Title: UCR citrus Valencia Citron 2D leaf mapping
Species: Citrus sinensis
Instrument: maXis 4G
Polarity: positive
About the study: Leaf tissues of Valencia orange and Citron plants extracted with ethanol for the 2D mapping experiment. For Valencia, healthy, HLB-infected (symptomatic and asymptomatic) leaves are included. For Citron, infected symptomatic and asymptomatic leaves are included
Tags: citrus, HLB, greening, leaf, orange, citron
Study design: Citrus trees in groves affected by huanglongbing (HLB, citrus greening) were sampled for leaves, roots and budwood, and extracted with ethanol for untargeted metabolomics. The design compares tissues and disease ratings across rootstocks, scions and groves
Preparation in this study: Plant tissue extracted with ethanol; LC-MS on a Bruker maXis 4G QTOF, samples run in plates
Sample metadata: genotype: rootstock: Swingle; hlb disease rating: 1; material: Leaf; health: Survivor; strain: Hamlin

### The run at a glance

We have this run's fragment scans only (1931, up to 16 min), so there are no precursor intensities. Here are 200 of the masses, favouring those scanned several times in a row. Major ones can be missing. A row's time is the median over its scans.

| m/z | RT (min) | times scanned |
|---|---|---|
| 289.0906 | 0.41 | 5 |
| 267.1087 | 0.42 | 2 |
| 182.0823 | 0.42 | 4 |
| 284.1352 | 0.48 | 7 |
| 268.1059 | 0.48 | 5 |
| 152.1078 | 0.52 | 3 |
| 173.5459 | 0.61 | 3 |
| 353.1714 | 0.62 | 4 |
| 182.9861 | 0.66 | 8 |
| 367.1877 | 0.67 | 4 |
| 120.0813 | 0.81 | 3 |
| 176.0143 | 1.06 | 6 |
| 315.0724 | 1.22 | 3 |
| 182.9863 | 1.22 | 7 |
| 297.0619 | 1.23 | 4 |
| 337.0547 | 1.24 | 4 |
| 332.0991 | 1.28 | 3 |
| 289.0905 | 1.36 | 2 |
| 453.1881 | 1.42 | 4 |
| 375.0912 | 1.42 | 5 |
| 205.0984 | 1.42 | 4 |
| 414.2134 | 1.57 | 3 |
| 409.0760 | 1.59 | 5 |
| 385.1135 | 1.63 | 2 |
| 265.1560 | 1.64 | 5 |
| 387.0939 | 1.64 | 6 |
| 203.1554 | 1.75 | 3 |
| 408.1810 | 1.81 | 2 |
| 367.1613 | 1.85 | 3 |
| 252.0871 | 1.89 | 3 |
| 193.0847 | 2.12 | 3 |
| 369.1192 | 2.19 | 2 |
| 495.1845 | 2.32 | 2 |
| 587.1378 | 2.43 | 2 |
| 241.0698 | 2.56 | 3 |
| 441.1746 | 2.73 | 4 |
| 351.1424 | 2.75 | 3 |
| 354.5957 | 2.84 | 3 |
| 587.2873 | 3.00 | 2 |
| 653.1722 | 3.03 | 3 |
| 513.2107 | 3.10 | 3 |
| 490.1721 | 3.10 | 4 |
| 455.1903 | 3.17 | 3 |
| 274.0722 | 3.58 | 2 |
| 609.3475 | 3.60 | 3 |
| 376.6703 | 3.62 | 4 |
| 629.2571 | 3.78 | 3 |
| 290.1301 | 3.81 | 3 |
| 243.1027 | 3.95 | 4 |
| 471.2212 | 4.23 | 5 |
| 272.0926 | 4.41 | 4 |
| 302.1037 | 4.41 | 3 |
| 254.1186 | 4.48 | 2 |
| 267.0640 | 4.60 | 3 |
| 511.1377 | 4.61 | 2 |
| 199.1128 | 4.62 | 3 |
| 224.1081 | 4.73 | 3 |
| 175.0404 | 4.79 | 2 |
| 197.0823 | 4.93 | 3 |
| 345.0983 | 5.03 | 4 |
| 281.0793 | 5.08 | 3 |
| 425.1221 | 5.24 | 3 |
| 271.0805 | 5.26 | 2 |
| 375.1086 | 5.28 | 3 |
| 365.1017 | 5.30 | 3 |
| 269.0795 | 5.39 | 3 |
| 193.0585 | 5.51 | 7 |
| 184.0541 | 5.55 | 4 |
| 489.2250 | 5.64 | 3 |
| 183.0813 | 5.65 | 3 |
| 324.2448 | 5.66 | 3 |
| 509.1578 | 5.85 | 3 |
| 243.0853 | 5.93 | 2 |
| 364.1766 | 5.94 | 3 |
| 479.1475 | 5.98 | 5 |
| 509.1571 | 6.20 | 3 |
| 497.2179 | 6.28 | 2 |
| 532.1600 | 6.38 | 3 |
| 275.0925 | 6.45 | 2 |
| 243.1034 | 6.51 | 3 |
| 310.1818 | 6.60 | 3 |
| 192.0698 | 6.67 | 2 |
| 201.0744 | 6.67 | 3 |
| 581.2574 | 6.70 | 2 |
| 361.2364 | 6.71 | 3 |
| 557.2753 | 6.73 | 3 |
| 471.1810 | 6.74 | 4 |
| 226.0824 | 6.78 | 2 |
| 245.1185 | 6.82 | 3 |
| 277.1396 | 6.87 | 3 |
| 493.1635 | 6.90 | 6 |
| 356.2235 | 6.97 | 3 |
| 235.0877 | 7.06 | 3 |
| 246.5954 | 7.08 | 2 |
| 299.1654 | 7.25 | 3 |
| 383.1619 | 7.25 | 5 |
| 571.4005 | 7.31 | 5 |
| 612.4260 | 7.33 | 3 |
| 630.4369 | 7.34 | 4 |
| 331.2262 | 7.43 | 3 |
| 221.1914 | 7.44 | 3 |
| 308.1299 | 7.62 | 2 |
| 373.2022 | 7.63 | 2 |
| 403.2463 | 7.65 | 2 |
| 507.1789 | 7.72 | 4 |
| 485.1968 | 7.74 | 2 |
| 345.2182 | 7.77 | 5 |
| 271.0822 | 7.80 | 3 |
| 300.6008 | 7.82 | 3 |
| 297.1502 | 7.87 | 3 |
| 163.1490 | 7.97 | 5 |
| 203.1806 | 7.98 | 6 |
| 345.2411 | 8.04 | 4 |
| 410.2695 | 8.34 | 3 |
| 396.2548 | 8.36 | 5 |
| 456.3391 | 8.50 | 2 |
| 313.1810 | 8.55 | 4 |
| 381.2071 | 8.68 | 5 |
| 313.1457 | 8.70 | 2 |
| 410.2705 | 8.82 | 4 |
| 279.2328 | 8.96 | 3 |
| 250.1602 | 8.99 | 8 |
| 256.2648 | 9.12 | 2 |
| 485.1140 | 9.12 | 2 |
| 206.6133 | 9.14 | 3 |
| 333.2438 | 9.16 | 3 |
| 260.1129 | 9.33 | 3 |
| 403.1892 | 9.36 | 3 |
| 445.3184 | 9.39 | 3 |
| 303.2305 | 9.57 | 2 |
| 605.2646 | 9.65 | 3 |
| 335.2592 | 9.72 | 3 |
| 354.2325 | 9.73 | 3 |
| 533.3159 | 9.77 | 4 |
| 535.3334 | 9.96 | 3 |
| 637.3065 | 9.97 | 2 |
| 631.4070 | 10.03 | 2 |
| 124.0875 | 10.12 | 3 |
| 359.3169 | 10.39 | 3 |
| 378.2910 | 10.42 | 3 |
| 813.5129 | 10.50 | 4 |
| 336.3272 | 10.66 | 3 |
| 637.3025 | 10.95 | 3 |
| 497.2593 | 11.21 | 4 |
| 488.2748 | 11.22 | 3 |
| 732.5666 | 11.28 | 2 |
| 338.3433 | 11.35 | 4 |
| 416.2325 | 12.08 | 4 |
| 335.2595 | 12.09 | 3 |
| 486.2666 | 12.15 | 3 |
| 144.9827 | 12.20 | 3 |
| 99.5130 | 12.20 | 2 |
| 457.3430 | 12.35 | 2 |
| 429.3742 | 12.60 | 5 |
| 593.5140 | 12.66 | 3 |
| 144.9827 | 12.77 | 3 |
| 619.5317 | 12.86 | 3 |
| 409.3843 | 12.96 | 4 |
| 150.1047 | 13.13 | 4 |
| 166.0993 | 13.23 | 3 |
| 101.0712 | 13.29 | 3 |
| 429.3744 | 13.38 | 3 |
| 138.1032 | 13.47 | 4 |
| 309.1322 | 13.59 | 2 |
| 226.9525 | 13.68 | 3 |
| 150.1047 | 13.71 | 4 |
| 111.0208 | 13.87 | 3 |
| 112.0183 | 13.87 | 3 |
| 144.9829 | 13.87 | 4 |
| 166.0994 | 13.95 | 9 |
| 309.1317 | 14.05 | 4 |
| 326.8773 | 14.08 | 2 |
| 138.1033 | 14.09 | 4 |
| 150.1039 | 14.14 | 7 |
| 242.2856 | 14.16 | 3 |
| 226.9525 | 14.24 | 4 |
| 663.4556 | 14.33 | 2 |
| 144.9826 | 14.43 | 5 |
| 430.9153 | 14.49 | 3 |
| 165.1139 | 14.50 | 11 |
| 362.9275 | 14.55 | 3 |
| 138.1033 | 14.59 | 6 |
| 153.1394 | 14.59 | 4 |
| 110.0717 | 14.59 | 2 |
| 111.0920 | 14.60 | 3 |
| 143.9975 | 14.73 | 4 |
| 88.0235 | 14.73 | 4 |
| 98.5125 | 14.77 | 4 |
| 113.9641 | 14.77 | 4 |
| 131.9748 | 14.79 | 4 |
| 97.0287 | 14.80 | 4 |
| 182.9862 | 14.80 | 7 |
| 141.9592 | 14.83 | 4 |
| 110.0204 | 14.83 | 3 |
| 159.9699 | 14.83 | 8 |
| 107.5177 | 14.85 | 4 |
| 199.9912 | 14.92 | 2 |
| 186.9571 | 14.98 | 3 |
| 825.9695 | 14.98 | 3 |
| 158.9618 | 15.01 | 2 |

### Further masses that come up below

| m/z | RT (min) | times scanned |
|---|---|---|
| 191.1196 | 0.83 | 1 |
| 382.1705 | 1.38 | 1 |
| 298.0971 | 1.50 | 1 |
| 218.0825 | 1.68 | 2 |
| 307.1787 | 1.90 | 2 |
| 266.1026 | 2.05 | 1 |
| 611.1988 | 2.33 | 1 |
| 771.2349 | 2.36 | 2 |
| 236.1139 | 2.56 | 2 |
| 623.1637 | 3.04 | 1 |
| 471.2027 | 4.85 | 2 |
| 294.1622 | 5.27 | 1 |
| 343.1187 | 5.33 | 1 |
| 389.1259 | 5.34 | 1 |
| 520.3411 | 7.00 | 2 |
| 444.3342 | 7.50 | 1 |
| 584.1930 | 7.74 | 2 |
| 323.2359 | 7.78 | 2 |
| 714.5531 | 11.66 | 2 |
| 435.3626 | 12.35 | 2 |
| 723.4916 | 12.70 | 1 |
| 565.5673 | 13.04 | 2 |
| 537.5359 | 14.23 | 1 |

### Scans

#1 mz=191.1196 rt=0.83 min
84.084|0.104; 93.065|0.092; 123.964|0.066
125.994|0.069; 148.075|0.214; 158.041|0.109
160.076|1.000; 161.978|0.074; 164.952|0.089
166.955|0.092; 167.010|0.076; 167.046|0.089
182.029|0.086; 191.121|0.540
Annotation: Likely N-Methylserotonin, CNCCc1c[nH]c2ccc(O)cc12 (C11H14N2O, [M+H]+). A better scan would help confirm this.
Ranked candidates for C11H14N2O [M+H]+:
- N-Methylserotonin, CNCCc1c[nH]c2ccc(O)cc12, p=71%
- something else, p=29%
Peaks:
- m/z 191.121 precursor
- m/z 160.076 C10H10NO+ (CH5N lost)
- m/z 148.075 C9H10NO+ (C2H5N lost)

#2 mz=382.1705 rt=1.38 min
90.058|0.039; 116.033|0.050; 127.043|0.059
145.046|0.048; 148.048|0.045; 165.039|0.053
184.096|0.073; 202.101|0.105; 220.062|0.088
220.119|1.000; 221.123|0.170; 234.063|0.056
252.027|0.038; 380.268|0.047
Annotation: [M+H]+ of C15H27NO10; a weak lead is CC(C)(COC1OC(CO)C(O)C(O)C1O)C(O)C(=O)NCCC(=O)O or something close to it. A better scan would help confirm this.
Ranked candidates for C15H27NO10 [M+H]+:
- CC(C)(COC1OC(CO)C(O)C(O)C1O)C(O)C(=O)NCCC(=O)O, p=21%
- something else, p=79%
Peaks:
- m/z 234.063 C8H12NO7+
- m/z 220.119 C9H18NO5+
- m/z 184.096 C9H14NO3+
- m/z 165.039 C5H9O6+
- m/z 116.033 C4H6NO3+

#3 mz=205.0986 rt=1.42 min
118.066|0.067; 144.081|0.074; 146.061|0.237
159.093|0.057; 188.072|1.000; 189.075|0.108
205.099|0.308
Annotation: [M+H]+ of Tryptophan (C11H12N2O2); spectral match. NC(Cc1c[nH]c2ccccc12)C(=O)O Alternative with the same formula: O=C(O)CNCc1c[nH]c2ccccc12.
Peaks:
- m/z 205.099 precursor
- m/z 188.072 C11H10NO2+ (NH3 lost)
- m/z 159.093 C10H11N2+ (CH2O2 lost)
- m/z 146.061 C9H8NO+ (C2H5NO lost)
- m/z 144.081 C10H10N+ (CH3NO2 lost)
- m/z 118.066 C8H8N+ (C3H5NO2 lost)

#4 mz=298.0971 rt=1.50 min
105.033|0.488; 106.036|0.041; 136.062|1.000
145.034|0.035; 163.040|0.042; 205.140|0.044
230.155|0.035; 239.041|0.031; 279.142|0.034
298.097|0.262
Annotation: Likely 5'-methylthioadenosine, CSCC1OC(n2cnc3c(N)ncnc32)C(O)C1O (C11H15N5O3S, [M+H]+).
Ranked candidates for C11H15N5O3S [M+H]+:
- 5'-methylthioadenosine, CSCC1OC(n2cnc3c(N)ncnc32)C(O)C1O, p=76%
- something else, p=24%
Peaks:
- m/z 298.097 precursor
- m/z 136.062 C5H6N5+ protonated adenine
- m/z 105.033 C7H5O+

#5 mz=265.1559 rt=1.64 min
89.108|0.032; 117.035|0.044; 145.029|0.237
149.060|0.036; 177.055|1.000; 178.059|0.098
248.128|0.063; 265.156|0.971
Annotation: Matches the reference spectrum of Feruloylputrescine. Formula C14H20N2O3, ion [M+H]+, structure COc1cc(C=CC(=O)NCCCCN)ccc1O.
Peaks:
- m/z 265.156 precursor
- m/z 248.128 C14H18NO3+ (NH3 lost)
- m/z 177.055 C10H9O3+ feruloyl acylium
- m/z 149.060 C9H9O2+ from *C=Cc1ccc(O)c(OC)c1
- m/z 145.029 C9H5O2+
- m/z 117.035 C8H5O+
- m/z 89.108 C4H13N2+ from *NCCCCN

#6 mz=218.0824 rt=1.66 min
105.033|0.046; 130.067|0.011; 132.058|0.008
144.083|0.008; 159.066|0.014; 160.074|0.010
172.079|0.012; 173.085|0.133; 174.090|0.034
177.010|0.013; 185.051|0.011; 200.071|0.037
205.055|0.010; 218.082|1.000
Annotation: Tentatively 2-(1-methyl-4-oxoquinolin-2-yl)acetic acid, Cn1c(CC(=O)O)cc(=O)c2ccccc21 (C12H11NO3, [M+H]+).
Ranked candidates for C12H11NO3 [M+H]+:
- 2-(1-methyl-4-oxoquinolin-2-yl)acetic acid, Cn1c(CC(=O)O)cc(=O)c2ccccc21, p=54%
- 2-(1-methyl-2-oxoquinolin-4-yl)acetic acid, Cn1c(=O)cc(CC(=O)O)c2ccccc21, p=6%
- something else, p=40%
Peaks:
- m/z 218.082 precursor
- m/z 200.071 C12H10NO2+ (H2O lost)
- m/z 144.083 C10H10N+ (C2H2O3 lost)
- m/z 130.067 C9H8N+ (C3H4O3 lost)
- m/z 105.033 C7H5O+

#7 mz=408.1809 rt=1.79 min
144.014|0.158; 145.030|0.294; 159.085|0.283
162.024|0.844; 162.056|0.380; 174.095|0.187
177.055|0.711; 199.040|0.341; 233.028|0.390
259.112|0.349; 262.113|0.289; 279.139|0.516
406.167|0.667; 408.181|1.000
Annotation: [M+H]+ of C16H29N3O7S; a weak lead is CCCC(CCO)SCC(NC(=O)CCC(N)C(=O)O)C(=O)NCC(=O)O or something close to it.
Ranked candidates for C16H29N3O7S [M+H]+:
- CCCC(CCO)SCC(NC(=O)CCC(N)C(=O)O)C(=O)NCC(=O)O, p=23%
- something else, p=77%
Peaks:
- m/z 408.181 precursor
- m/z 279.139 C11H23N2O4S+
- m/z 262.113 C11H20NO4S+
- m/z 259.112 C11H19N2O3S+
- m/z 177.055 C10H9O3+
- m/z 174.095 C8H16NOS+
- m/z 162.056 C9H8NO2+
- m/z 162.024 C5H8NO3S+
- m/z 159.085 C8H15OS+
- m/z 145.030 C9H5O2+

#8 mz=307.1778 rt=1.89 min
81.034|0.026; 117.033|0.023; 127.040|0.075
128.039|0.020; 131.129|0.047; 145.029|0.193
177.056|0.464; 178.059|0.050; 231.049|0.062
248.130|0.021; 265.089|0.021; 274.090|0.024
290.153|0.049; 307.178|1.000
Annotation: Likely Feruloyl agmatine, COc1cc(C=CC(=O)NCCCCNC(=N)N)ccc1O (C15H22N4O3, [M+H]+).
Ranked candidates for C15H22N4O3 [M+H]+:
- Feruloyl agmatine, COc1cc(C=CC(=O)NCCCCNC(=N)N)ccc1O, p=81%
- something else, p=19%
Peaks:
- m/z 307.178 precursor
- m/z 290.153 C15H20N3O3+ (NH3 lost)
- m/z 248.130 C14H18NO3+ from *CCCCNC(=O)C=Cc1ccc(O)c(OC)c1
- m/z 177.056 C10H9O3+ feruloyl acylium
- m/z 145.029 C9H5O2+
- m/z 131.129 C5H15N4+ from *NCCCCNC(=N)N
- m/z 127.040 C6H7O3+
- m/z 117.033 C8H5O+
- m/z 81.034 C5H5O+

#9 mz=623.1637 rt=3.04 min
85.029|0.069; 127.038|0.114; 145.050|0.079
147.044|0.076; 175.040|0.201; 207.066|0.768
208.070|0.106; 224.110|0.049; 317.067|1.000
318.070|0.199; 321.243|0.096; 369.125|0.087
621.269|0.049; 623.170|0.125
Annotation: [M+H]+ of C28H30O16; a weak lead is COc1cc(-c2oc3cc(O)cc(O)c3c(=O)c2OC2OC(COC(=O)CC(C)(O)CC(=O)O)C(O)C(O)C2O)ccc1O or something close to it.
Ranked candidates for C28H30O16 [M+H]+:
- COc1cc(-c2oc3cc(O)cc(O)c3c(=O)c2OC2OC(COC(=O)CC(C)(O)CC(=O)O)C(O)C(O)C2O)ccc1O, p=23%
- something else, p=77%
Peaks:
- m/z 623.170 precursor
- m/z 317.067 C16H13O7+
- m/z 207.066 C11H11O4+
- m/z 175.040 C10H7O3+
- m/z 147.044 C9H7O2+
- m/z 145.050 C6H9O4+
- m/z 127.038 C6H7O3+
- m/z 85.029 C4H5O2+

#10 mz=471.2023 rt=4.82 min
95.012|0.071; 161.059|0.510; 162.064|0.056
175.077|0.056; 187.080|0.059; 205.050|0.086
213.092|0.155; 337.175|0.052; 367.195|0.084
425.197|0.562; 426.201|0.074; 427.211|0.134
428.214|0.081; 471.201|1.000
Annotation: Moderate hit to Limonin, O1C2CC(=O)OCC23C(CC(=O)C2(C)C3CCC3(C)C(c4ccoc4)OC(=O)C4OC432)C1(C)C; C26H30O8 as [M+H]+. The formula is firmer than the structure.
Peaks:
- m/z 471.201 precursor
- m/z 427.211 C25H31O6+ (CO2 lost)
- m/z 425.197 C25H29O6+ (CH2O2 lost)
- m/z 367.195 C23H27O4+
- m/z 213.092 C14H13O2+
- m/z 205.050 C11H9O4+
- m/z 175.077 C11H11O2+
- m/z 161.059 C10H9O2+
- m/z 95.012 C5H3O2+

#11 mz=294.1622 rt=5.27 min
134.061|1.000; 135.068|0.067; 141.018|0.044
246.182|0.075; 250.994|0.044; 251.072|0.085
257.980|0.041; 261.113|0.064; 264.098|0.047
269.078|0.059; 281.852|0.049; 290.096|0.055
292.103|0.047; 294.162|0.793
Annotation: Likely N-[2-(1H-indol-3-yl)ethyl]-2-(methylamino)benzamide, CNc1ccccc1C(=O)NCCc1c[nH]c2ccccc12 (C18H19N3O, [M+H]+). A better scan would help confirm this.
Ranked candidates for C18H19N3O [M+H]+:
- N-[2-(1H-indol-3-yl)ethyl]-2-(methylamino)benzamide, CNc1ccccc1C(=O)NCCc1c[nH]c2ccccc12, p=72%
- something else, p=28%
Peaks:
- m/z 294.162 precursor
- m/z 134.061 C8H8NO+ from *C(=O)c1ccccc1NC

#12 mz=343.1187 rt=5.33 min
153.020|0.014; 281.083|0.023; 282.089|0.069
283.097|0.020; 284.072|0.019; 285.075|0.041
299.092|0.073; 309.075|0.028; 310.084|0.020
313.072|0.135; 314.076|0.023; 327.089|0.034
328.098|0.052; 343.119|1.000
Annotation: Tentative: Scutellarein tetramethyl ether (C19H18O6, [M+H]+), COc1ccc(-c2cc(=O)c3c(OC)c(OC)c(OC)cc3o2)cc1, or a close isomer.
Peaks:
- m/z 343.119 precursor
- m/z 327.089 C18H15O6+ (CH4 lost)
- m/z 313.072 C17H13O6+ (C2H6 lost)
- m/z 309.075 C18H13O5+
- m/z 299.092 C17H15O5+ (C2H4O lost)
- m/z 285.075 C16H13O5+ (C3H6O lost)
- m/z 283.097 C17H15O4+ (C2H4O2 lost)
- m/z 281.083 C17H13O4+ (C2H6O2 lost)
- m/z 153.020 C7H5O4+

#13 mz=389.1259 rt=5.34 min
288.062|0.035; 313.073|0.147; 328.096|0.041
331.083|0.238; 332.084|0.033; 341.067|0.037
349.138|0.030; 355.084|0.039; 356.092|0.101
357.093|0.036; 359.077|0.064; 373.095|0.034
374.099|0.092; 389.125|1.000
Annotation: Artemetin, COc1ccc(-c2oc3cc(OC)c(OC)c(O)c3c(=O)c2OC)cc1OC or a close isomer (C20H20O8, [M+H]+).
Ranked candidates for C20H20O8 [M+H]+:
- Artemetin, COc1ccc(-c2oc3cc(OC)c(OC)c(O)c3c(=O)c2OC)cc1OC, p=21%
- something else, p=79%
Peaks:
- m/z 389.125 precursor
- m/z 373.095 C19H17O8+ (CH4 lost)
- m/z 359.077 C18H15O8+ (C2H6 lost)
- m/z 355.084 C19H15O7+
- m/z 341.067 C18H13O7+
- m/z 331.083 C17H15O7+ (C3H6O lost)
- m/z 313.073 C17H13O6+ (C3H8O2 lost)

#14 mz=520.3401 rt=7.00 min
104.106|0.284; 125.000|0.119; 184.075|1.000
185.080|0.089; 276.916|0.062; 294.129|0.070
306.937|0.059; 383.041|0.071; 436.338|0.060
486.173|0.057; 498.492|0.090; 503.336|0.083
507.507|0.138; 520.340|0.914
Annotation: [M+H]+ of LPC 18:2, C26H50NO7P (rule-based lipid annotation). Double-bond position and branching are not determined.
Peaks:
- m/z 520.340 precursor
- m/z 125.000 C2H6O4P+
- m/z 104.106 C5H14NO+

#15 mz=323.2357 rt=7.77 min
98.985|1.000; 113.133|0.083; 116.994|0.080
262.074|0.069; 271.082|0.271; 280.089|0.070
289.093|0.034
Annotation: Tentatively Bis(2-ethylhexyl) phosphate, CCCCC(CC)COP(=O)(O)OCC(CC)CCCC (C16H35O4P, [M+H]+).
Ranked candidates for C16H35O4P [M+H]+:
- Bis(2-ethylhexyl) phosphate, CCCCC(CC)COP(=O)(O)OCC(CC)CCCC, p=61%
- something else, p=39%
Peaks:
- m/z 113.133 C8H17+
- m/z 98.985 H4O4P+

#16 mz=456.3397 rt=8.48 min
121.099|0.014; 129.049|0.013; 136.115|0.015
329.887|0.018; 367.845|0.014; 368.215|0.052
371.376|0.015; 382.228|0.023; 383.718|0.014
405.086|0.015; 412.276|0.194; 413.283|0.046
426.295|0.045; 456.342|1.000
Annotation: Likely ethyl violet, CCN(CC)c1ccc(C(=C2C=CC(=[N+](CC)CC)C=C2)c2ccc(N(CC)CC)cc2)cc1 (C31H42N3, [M]+).
Ranked candidates for C31H42N3 [M]+:
- ethyl violet, CCN(CC)c1ccc(C(=C2C=CC(=[N+](CC)CC)C=C2)c2ccc(N(CC)CC)cc2)cc1, p=83%
- something else, p=17%
Peaks:
- m/z 456.342 precursor
- m/z 426.295 C29H36N3+ (C2H6 lost)
- m/z 412.276 C28H34N3+ (C3H8 lost)

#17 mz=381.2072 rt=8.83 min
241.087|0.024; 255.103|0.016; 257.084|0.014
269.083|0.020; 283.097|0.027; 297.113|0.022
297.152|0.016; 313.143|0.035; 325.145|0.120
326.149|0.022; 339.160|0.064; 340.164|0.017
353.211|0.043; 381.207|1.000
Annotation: [M+H]+ of Clausarin (C24H28O4); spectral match. C=CC(C)(C)c1cc2c(O)c3c(c(C(C)(C)C=C)c2oc1=O)OC(C)(C)C=C3.
Peaks:
- m/z 381.207 precursor
- m/z 353.211 C23H29O3+ (CO lost)
- m/z 339.160 C21H23O4+ (C3H6 lost)
- m/z 325.145 C20H21O4+ (C4H8 lost)
- m/z 313.143 C19H21O4+ (C5H8 lost)
- m/z 297.152 C19H21O3+ (C5H8O lost)
- m/z 297.113 C18H17O4+ (C6H12 lost)
- m/z 283.097 C17H15O4+ (C7H14 lost)
- m/z 269.083 C16H13O4+
- m/z 257.084 C15H13O4+
- m/z 255.103 C16H15O3+
- m/z 241.087 C15H13O3+

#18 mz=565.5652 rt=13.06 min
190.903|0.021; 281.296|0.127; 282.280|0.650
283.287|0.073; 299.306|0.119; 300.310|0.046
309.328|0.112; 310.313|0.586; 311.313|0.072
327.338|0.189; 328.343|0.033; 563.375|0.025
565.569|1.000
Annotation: [M+H]+ of C36H72N2O2; probably N-[2-(hexadecanoylamino)ethyl]octadecanamide, CCCCCCCCCCCCCCCCCC(=O)NCCNC(=O)CCCCCCCCCCCCCCC or a near isomer.
Peaks:
- m/z 565.569 precursor
- m/z 327.338 C20H43N2O+
- m/z 310.313 C20H40NO+
- m/z 309.328 C20H41N2+
- m/z 299.306 C18H39N2O+
- m/z 282.280 C18H36NO+
- m/z 281.296 C18H37N2+

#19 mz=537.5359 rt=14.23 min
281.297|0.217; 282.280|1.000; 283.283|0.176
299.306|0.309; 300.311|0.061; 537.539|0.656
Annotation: [M+H]+ of C34H68N2O2; a weak lead is N-[2-(hexadecanoylamino)ethyl]hexadecanamide, CCCCCCCCCCCCCCCC(=O)NCCNC(=O)CCCCCCCCCCCCCCC or something close to it.
Peaks:
- m/z 537.539 precursor
- m/z 299.306 C18H39N2O+
- m/z 282.280 C18H36NO+
- m/z 281.297 C18H37N2+

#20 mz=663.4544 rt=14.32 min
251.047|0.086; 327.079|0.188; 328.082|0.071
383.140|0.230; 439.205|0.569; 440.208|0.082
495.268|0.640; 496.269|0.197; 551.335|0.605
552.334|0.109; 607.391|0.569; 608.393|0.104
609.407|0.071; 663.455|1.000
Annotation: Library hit: Tris(2,4-di-tert-butylphenyl)phosphate; C42H63O4P; [M+H]+; CC(C)(C)c1ccc(OP(=O)(Oc2ccc(C(C)(C)C)cc2C(C)(C)C)Oc2ccc(C(C)(C)C)cc2C(C)(C)C)c(C(C)(C)C)c1. Stereochemistry is not determined.
Peaks:
- m/z 663.455 precursor
- m/z 607.391 C38H56O4P+ (C4H8 lost)
- m/z 551.335 C34H48O4P+
- m/z 495.268 C30H40O4P+
- m/z 439.205 C26H32O4P+
- m/z 383.140 C22H24O4P+

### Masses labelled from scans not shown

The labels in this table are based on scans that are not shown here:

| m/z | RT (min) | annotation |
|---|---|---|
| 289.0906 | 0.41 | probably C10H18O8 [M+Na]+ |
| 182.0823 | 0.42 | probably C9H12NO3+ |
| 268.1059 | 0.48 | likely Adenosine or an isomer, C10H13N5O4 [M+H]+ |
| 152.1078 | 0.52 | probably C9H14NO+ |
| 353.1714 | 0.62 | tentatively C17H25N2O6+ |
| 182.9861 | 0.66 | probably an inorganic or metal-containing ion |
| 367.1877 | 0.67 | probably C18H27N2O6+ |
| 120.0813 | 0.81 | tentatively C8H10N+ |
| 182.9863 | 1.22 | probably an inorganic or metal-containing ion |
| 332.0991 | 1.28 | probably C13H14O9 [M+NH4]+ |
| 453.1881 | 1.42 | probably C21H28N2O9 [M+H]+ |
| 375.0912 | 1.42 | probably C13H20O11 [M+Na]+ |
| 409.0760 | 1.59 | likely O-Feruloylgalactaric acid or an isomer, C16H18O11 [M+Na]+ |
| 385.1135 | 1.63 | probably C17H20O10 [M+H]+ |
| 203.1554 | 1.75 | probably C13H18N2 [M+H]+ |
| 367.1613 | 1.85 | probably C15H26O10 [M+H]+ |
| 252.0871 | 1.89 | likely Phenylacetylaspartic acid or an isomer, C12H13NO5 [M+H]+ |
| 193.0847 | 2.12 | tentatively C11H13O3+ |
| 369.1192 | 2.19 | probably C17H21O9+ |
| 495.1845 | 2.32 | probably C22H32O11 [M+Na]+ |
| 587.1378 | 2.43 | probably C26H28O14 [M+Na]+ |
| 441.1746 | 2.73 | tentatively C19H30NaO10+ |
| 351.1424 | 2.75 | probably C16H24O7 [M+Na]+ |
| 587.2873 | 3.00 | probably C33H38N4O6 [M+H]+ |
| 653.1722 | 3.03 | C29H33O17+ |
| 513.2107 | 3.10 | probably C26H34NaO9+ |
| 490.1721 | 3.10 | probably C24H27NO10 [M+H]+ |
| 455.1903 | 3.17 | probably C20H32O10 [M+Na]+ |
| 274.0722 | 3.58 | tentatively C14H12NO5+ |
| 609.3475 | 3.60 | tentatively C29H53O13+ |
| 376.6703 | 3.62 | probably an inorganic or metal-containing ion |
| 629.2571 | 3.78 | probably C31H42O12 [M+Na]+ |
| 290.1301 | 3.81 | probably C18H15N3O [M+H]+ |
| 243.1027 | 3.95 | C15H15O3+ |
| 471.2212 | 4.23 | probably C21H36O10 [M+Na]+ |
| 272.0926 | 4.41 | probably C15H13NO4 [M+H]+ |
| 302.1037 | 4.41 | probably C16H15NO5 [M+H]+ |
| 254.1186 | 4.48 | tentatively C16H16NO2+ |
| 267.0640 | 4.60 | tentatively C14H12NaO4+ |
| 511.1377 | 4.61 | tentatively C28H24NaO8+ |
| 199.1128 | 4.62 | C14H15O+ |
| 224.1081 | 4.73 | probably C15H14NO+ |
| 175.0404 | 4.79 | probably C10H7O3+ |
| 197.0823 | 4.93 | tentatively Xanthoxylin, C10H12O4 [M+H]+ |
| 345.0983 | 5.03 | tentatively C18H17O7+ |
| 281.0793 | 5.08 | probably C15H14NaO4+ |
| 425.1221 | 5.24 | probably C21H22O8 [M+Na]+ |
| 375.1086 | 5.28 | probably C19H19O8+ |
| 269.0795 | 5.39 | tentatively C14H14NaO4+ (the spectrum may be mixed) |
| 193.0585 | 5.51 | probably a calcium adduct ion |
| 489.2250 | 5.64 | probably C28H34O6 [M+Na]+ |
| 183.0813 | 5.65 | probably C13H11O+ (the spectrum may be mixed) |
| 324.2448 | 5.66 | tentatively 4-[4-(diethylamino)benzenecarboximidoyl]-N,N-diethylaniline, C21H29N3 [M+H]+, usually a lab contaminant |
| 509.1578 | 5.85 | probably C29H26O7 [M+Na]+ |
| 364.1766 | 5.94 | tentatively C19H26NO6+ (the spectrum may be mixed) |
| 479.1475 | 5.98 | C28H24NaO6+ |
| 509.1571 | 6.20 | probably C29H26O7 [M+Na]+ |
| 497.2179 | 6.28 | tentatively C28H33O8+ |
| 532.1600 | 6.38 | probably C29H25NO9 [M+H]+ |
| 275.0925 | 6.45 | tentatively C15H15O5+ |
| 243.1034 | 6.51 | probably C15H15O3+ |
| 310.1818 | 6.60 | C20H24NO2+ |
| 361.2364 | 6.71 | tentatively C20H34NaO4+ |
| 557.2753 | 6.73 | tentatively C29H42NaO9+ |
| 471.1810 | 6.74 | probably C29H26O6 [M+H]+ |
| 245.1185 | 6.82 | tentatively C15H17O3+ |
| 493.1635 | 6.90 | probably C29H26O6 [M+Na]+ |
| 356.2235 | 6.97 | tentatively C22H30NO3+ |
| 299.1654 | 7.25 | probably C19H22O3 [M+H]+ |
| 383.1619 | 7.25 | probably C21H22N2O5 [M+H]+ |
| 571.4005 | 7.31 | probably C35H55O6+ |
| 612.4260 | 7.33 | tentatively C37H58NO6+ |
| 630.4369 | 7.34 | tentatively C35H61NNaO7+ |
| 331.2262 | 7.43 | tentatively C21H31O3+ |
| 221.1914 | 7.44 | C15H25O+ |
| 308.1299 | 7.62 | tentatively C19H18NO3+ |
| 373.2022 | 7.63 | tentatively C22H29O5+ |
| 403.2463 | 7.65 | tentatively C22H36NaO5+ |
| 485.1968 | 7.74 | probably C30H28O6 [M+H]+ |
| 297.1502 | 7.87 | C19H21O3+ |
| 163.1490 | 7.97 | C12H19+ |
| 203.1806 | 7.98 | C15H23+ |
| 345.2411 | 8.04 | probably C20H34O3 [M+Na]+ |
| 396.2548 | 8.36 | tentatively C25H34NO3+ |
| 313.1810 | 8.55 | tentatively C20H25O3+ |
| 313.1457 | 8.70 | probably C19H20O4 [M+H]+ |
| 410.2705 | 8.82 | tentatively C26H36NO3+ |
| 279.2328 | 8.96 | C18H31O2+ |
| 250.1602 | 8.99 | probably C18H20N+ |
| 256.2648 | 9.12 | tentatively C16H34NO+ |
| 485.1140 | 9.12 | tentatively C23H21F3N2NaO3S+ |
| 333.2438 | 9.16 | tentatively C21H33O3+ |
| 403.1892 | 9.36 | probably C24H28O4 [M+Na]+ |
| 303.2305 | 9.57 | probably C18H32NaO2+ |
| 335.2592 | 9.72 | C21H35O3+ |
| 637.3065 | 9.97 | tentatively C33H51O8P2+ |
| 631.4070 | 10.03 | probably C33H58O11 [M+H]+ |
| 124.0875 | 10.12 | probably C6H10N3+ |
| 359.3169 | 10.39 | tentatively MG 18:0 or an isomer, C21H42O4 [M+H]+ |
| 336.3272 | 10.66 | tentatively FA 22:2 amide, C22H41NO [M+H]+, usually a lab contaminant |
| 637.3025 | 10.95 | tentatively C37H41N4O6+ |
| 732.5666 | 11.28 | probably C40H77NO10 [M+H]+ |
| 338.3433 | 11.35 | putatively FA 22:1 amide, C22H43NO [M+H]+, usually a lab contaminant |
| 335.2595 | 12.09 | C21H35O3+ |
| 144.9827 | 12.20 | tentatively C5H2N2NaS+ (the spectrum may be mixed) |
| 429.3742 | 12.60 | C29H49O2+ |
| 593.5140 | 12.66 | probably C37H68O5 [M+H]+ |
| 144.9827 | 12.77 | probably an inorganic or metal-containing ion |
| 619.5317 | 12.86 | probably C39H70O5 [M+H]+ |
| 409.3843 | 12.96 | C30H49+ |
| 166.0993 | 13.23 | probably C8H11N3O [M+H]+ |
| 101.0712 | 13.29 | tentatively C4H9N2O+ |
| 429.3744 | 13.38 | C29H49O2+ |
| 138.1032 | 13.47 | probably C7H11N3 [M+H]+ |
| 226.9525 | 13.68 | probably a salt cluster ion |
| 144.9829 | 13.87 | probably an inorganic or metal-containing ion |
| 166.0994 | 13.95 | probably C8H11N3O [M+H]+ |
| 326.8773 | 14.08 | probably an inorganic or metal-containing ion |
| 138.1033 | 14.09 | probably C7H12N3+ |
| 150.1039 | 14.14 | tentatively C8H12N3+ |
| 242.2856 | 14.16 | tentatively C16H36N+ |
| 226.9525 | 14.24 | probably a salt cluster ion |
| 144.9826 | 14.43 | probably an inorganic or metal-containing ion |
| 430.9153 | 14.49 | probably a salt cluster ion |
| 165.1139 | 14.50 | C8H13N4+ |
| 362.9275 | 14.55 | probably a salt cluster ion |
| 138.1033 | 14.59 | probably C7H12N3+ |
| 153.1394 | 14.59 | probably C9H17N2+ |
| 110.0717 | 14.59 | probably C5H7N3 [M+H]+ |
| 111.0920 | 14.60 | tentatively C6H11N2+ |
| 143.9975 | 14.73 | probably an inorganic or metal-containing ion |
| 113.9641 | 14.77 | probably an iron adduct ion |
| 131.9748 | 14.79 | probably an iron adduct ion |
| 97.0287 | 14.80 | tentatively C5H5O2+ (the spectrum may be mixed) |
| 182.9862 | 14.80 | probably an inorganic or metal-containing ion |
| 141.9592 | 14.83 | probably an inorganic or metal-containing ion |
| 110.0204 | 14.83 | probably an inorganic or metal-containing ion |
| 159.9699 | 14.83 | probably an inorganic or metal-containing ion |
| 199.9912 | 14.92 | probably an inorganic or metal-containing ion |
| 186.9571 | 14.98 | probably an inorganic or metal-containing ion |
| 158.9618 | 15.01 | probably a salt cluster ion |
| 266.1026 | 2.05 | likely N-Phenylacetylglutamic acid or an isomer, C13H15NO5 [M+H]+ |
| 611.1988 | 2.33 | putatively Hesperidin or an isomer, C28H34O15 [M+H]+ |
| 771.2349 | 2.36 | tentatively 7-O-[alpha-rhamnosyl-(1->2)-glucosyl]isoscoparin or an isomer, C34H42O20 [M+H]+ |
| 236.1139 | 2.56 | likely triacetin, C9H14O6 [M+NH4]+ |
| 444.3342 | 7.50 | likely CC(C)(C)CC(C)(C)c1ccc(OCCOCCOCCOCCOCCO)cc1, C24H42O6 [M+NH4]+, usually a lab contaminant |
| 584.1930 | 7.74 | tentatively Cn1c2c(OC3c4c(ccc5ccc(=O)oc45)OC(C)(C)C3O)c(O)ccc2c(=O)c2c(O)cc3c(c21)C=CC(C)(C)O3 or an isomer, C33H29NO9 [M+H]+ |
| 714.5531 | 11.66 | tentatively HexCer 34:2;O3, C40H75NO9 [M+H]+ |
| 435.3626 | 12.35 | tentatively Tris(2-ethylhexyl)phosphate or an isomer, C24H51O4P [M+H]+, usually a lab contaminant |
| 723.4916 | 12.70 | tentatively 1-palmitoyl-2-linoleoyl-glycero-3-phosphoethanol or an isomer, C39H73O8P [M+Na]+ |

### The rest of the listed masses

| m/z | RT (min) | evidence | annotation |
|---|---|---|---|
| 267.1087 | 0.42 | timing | probably [M+H]+ of the molecule that gives 289.0906 (C10H18O8) |
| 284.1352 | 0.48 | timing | probably [M+NH4]+ of the molecule that gives 289.0906 (C10H18O8) |
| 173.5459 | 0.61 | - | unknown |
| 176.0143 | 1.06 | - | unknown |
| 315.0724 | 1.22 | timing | probably [M+H]+ of the molecule that gives 332.0991 (C13H14O9) |
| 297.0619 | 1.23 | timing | probably [M+H-H2O]+ of the molecule that gives 332.0991 (C13H14O9) |
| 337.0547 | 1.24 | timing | probably [M+Na]+ of the molecule that gives 332.0991 (C13H14O9) |
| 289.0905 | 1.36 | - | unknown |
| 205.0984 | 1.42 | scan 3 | putatively Tryptophan or an isomer, C11H12N2O2 [M+H]+ |
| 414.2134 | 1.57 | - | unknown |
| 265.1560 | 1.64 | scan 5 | putatively Feruloylputrescine, C14H20N2O3 [M+H]+ |
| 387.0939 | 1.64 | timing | probably [M+H]+ of the molecule that gives 409.0760 (likely O-Feruloylgalactaric acid or an isomer) |
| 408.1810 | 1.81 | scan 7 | tentatively CCCC(CCO)SCC(NC(=O)CCC(N)C(=O)O)C(=O)NCC(=O)O or an isomer, C16H29N3O7S [M+H]+ |
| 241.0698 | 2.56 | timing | probably [M+Na]+ of the molecule that gives 236.1139 (likely triacetin) |
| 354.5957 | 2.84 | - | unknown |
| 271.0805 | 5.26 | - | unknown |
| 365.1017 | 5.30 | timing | probably [M+Na]+ of the molecule that gives 343.1187 (tentatively Scutellarein tetramethyl ether or an isomer) |
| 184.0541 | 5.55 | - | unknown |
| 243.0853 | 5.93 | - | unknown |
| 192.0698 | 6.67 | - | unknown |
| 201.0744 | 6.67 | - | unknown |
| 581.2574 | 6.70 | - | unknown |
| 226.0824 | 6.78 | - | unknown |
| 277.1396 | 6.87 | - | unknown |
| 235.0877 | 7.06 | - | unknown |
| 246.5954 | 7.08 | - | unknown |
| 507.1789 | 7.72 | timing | probably [M+Na]+ of the molecule that gives 485.1968 (C30H28O6) |
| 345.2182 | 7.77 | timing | probably [M+Na]+ of the molecule that gives 323.2359 (tentatively Bis(2-ethylhexyl) phosphate), usually a lab contaminant |
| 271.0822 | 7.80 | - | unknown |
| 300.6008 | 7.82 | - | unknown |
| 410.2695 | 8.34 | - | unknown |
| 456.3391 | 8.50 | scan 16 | likely ethyl violet, C31H42N3 [M]+, usually a lab contaminant |
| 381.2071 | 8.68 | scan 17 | putatively Clausarin, C24H28O4 [M+H]+ |
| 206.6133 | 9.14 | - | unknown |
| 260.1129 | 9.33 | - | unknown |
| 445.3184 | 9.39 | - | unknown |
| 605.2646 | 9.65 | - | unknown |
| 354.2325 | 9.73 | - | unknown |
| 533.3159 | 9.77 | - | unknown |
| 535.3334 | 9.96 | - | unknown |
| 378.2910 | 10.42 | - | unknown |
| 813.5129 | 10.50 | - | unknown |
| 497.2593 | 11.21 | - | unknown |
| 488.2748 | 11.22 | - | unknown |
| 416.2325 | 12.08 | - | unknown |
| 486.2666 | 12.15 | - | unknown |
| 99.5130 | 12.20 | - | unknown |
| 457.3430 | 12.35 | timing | probably [M+Na]+ of the molecule that gives 435.3626 (tentatively Tris(2-ethylhexyl)phosphate or an isomer), usually a lab contaminant |
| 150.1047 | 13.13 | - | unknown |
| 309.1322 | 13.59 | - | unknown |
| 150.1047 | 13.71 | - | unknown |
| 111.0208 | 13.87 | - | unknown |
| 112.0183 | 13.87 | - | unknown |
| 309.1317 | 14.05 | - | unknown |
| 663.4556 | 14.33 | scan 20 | putatively Tris(2,4-di-tert-butylphenyl)phosphate, C42H63O4P [M+H]+, usually a lab contaminant |
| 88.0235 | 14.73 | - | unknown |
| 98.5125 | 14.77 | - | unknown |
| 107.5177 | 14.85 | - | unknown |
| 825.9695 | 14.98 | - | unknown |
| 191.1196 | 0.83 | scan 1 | likely N-Methylserotonin, C11H14N2O [M+H]+ |
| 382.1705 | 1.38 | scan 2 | tentatively CC(C)(COC1OC(CO)C(O)C(O)C1O)C(O)C(=O)NCCC(=O)O or an isomer, C15H27NO10 [M+H]+ |
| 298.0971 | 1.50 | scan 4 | likely 5'-methylthioadenosine, C11H15N5O3S [M+H]+ |
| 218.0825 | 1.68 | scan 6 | tentatively 2-(1-methyl-4-oxoquinolin-2-yl)acetic acid, C12H11NO3 [M+H]+ |
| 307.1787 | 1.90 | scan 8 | likely Feruloyl agmatine, C15H22N4O3 [M+H]+ |
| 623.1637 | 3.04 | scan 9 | tentatively COc1cc(-c2oc3cc(O)cc(O)c3c(=O)c2OC2OC(COC(=O)CC(C)(O)CC(=O)O)C(O)C(O)C2O)ccc1O or an isomer, C28H30O16 [M+H]+ |
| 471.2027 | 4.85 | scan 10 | tentatively Limonin or an isomer, C26H30O8 [M+H]+ |
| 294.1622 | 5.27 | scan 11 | likely N-[2-(1H-indol-3-yl)ethyl]-2-(methylamino)benzamide, C18H19N3O [M+H]+ |
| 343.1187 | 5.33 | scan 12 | tentatively Scutellarein tetramethyl ether or an isomer, C19H18O6 [M+H]+ |
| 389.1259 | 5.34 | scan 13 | Artemetin or an isomer, C20H20O8 [M+H]+ |
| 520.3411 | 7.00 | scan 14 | LPC 18:2, C26H50NO7P [M+H]+ |
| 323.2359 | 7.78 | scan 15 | tentatively Bis(2-ethylhexyl) phosphate, C16H35O4P [M+H]+, usually a lab contaminant |
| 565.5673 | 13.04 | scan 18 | likely N-[2-(hexadecanoylamino)ethyl]octadecanamide or an isomer, C36H72N2O2 [M+H]+, usually a lab contaminant |
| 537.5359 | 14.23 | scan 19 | tentatively N-[2-(hexadecanoylamino)ethyl]hexadecanamide or an isomer, C34H68N2O2 [M+H]+, usually a lab contaminant |

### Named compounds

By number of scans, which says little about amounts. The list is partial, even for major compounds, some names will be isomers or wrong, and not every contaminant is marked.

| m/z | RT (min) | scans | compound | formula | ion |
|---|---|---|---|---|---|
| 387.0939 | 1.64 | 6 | likely O-Feruloylgalactaric acid or an isomer | C16H18O11 | probably [M+H]+ |
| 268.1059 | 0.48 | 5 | likely Adenosine or an isomer | C10H13N5O4 | [M+H]+ |
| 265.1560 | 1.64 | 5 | putatively Feruloylputrescine | C14H20N2O3 | [M+H]+ |
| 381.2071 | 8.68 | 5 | putatively Clausarin | C24H28O4 | [M+H]+ |
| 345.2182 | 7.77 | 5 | tentatively Bis(2-ethylhexyl) phosphate, usually a lab contaminant | C16H35O4P | probably [M+Na]+ |
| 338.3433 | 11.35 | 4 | putatively FA 22:1 amide, usually a lab contaminant | C22H43NO | [M+H]+ |
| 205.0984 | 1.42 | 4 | putatively Tryptophan or an isomer | C11H12N2O2 | [M+H]+ |
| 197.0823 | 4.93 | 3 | tentatively Xanthoxylin | C10H12O4 | [M+H]+ |
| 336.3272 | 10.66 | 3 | tentatively FA 22:2 amide, usually a lab contaminant | C22H41NO | [M+H]+ |
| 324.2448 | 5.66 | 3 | tentatively 4-[4-(diethylamino)benzenecarboximidoyl]-N,N-diethylaniline, usually a lab contaminant | C21H29N3 | [M+H]+ |
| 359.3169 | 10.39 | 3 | tentatively MG 18:0 or an isomer | C21H42O4 | [M+H]+ |
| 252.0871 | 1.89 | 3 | likely Phenylacetylaspartic acid or an isomer | C12H13NO5 | [M+H]+ |
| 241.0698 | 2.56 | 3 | likely triacetin | C9H14O6 | probably [M+Na]+ |
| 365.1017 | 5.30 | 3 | tentatively Scutellarein tetramethyl ether or an isomer | C19H18O6 | probably [M+Na]+ |
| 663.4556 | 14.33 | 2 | putatively Tris(2,4-di-tert-butylphenyl)phosphate, usually a lab contaminant | C42H63O4P | [M+H]+ |
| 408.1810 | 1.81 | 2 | tentatively CCCC(CCO)SCC(NC(=O)CCC(N)C(=O)O)C(=O)NCC(=O)O or an isomer | C16H29N3O7S | [M+H]+ |
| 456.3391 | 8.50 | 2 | likely ethyl violet, usually a lab contaminant | C31H42N3 | [M]+ |
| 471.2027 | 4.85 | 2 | tentatively Limonin or an isomer | C26H30O8 | [M+H]+ |
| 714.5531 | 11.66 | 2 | tentatively HexCer 34:2;O3 | C40H75NO9 | [M+H]+ |
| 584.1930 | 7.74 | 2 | tentatively Cn1c2c(OC3c4c(ccc5ccc(=O)oc45)OC(C)(C)C3O)c(O)ccc2c(=O)c2c(O)cc3c(c21)C=CC(C)(C)O3 or an isomer | C33H29NO9 | [M+H]+ |
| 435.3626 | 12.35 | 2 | tentatively Tris(2-ethylhexyl)phosphate or an isomer, usually a lab contaminant | C24H51O4P | [M+H]+ |
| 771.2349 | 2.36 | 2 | tentatively 7-O-[alpha-rhamnosyl-(1->2)-glucosyl]isoscoparin or an isomer | C34H42O20 | [M+H]+ |
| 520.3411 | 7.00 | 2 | LPC 18:2 | C26H50NO7P | [M+H]+ |
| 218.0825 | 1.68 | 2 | tentatively 2-(1-methyl-4-oxoquinolin-2-yl)acetic acid | C12H11NO3 | [M+H]+ |
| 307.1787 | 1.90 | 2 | likely Feruloyl agmatine | C15H22N4O3 | [M+H]+ |
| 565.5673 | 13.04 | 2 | likely N-[2-(hexadecanoylamino)ethyl]octadecanamide or an isomer, usually a lab contaminant | C36H72N2O2 | [M+H]+ |
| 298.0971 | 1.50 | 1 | likely 5'-methylthioadenosine | C11H15N5O3S | [M+H]+ |
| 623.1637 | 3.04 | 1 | tentatively COc1cc(-c2oc3cc(O)cc(O)c3c(=O)c2OC2OC(COC(=O)CC(C)(O)CC(=O)O)C(O)C(O)C2O)ccc1O or an isomer | C28H30O16 | [M+H]+ |
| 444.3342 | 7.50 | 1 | likely CC(C)(C)CC(C)(C)c1ccc(OCCOCCOCCOCCOCCO)cc1, usually a lab contaminant | C24H42O6 | [M+NH4]+ |
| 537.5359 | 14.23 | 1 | tentatively N-[2-(hexadecanoylamino)ethyl]hexadecanamide or an isomer, usually a lab contaminant | C34H68N2O2 | [M+H]+ |
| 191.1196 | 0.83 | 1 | likely N-Methylserotonin | C11H14N2O | [M+H]+ |
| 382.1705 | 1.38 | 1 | tentatively CC(C)(COC1OC(CO)C(O)C(O)C1O)C(O)C(=O)NCCC(=O)O or an isomer | C15H27NO10 | [M+H]+ |
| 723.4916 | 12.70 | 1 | tentatively 1-palmitoyl-2-linoleoyl-glycero-3-phosphoethanol or an isomer | C39H73O8P | [M+Na]+ |
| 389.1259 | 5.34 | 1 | Artemetin or an isomer | C20H20O8 | [M+H]+ |
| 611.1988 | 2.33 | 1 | putatively Hesperidin or an isomer | C28H34O15 | [M+H]+ |
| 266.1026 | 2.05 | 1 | likely N-Phenylacetylglutamic acid or an isomer | C13H15NO5 | [M+H]+ |
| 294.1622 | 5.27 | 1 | likely N-[2-(1H-indol-3-yl)ethyl]-2-(methylamino)benzamide | C18H19N3O | [M+H]+ |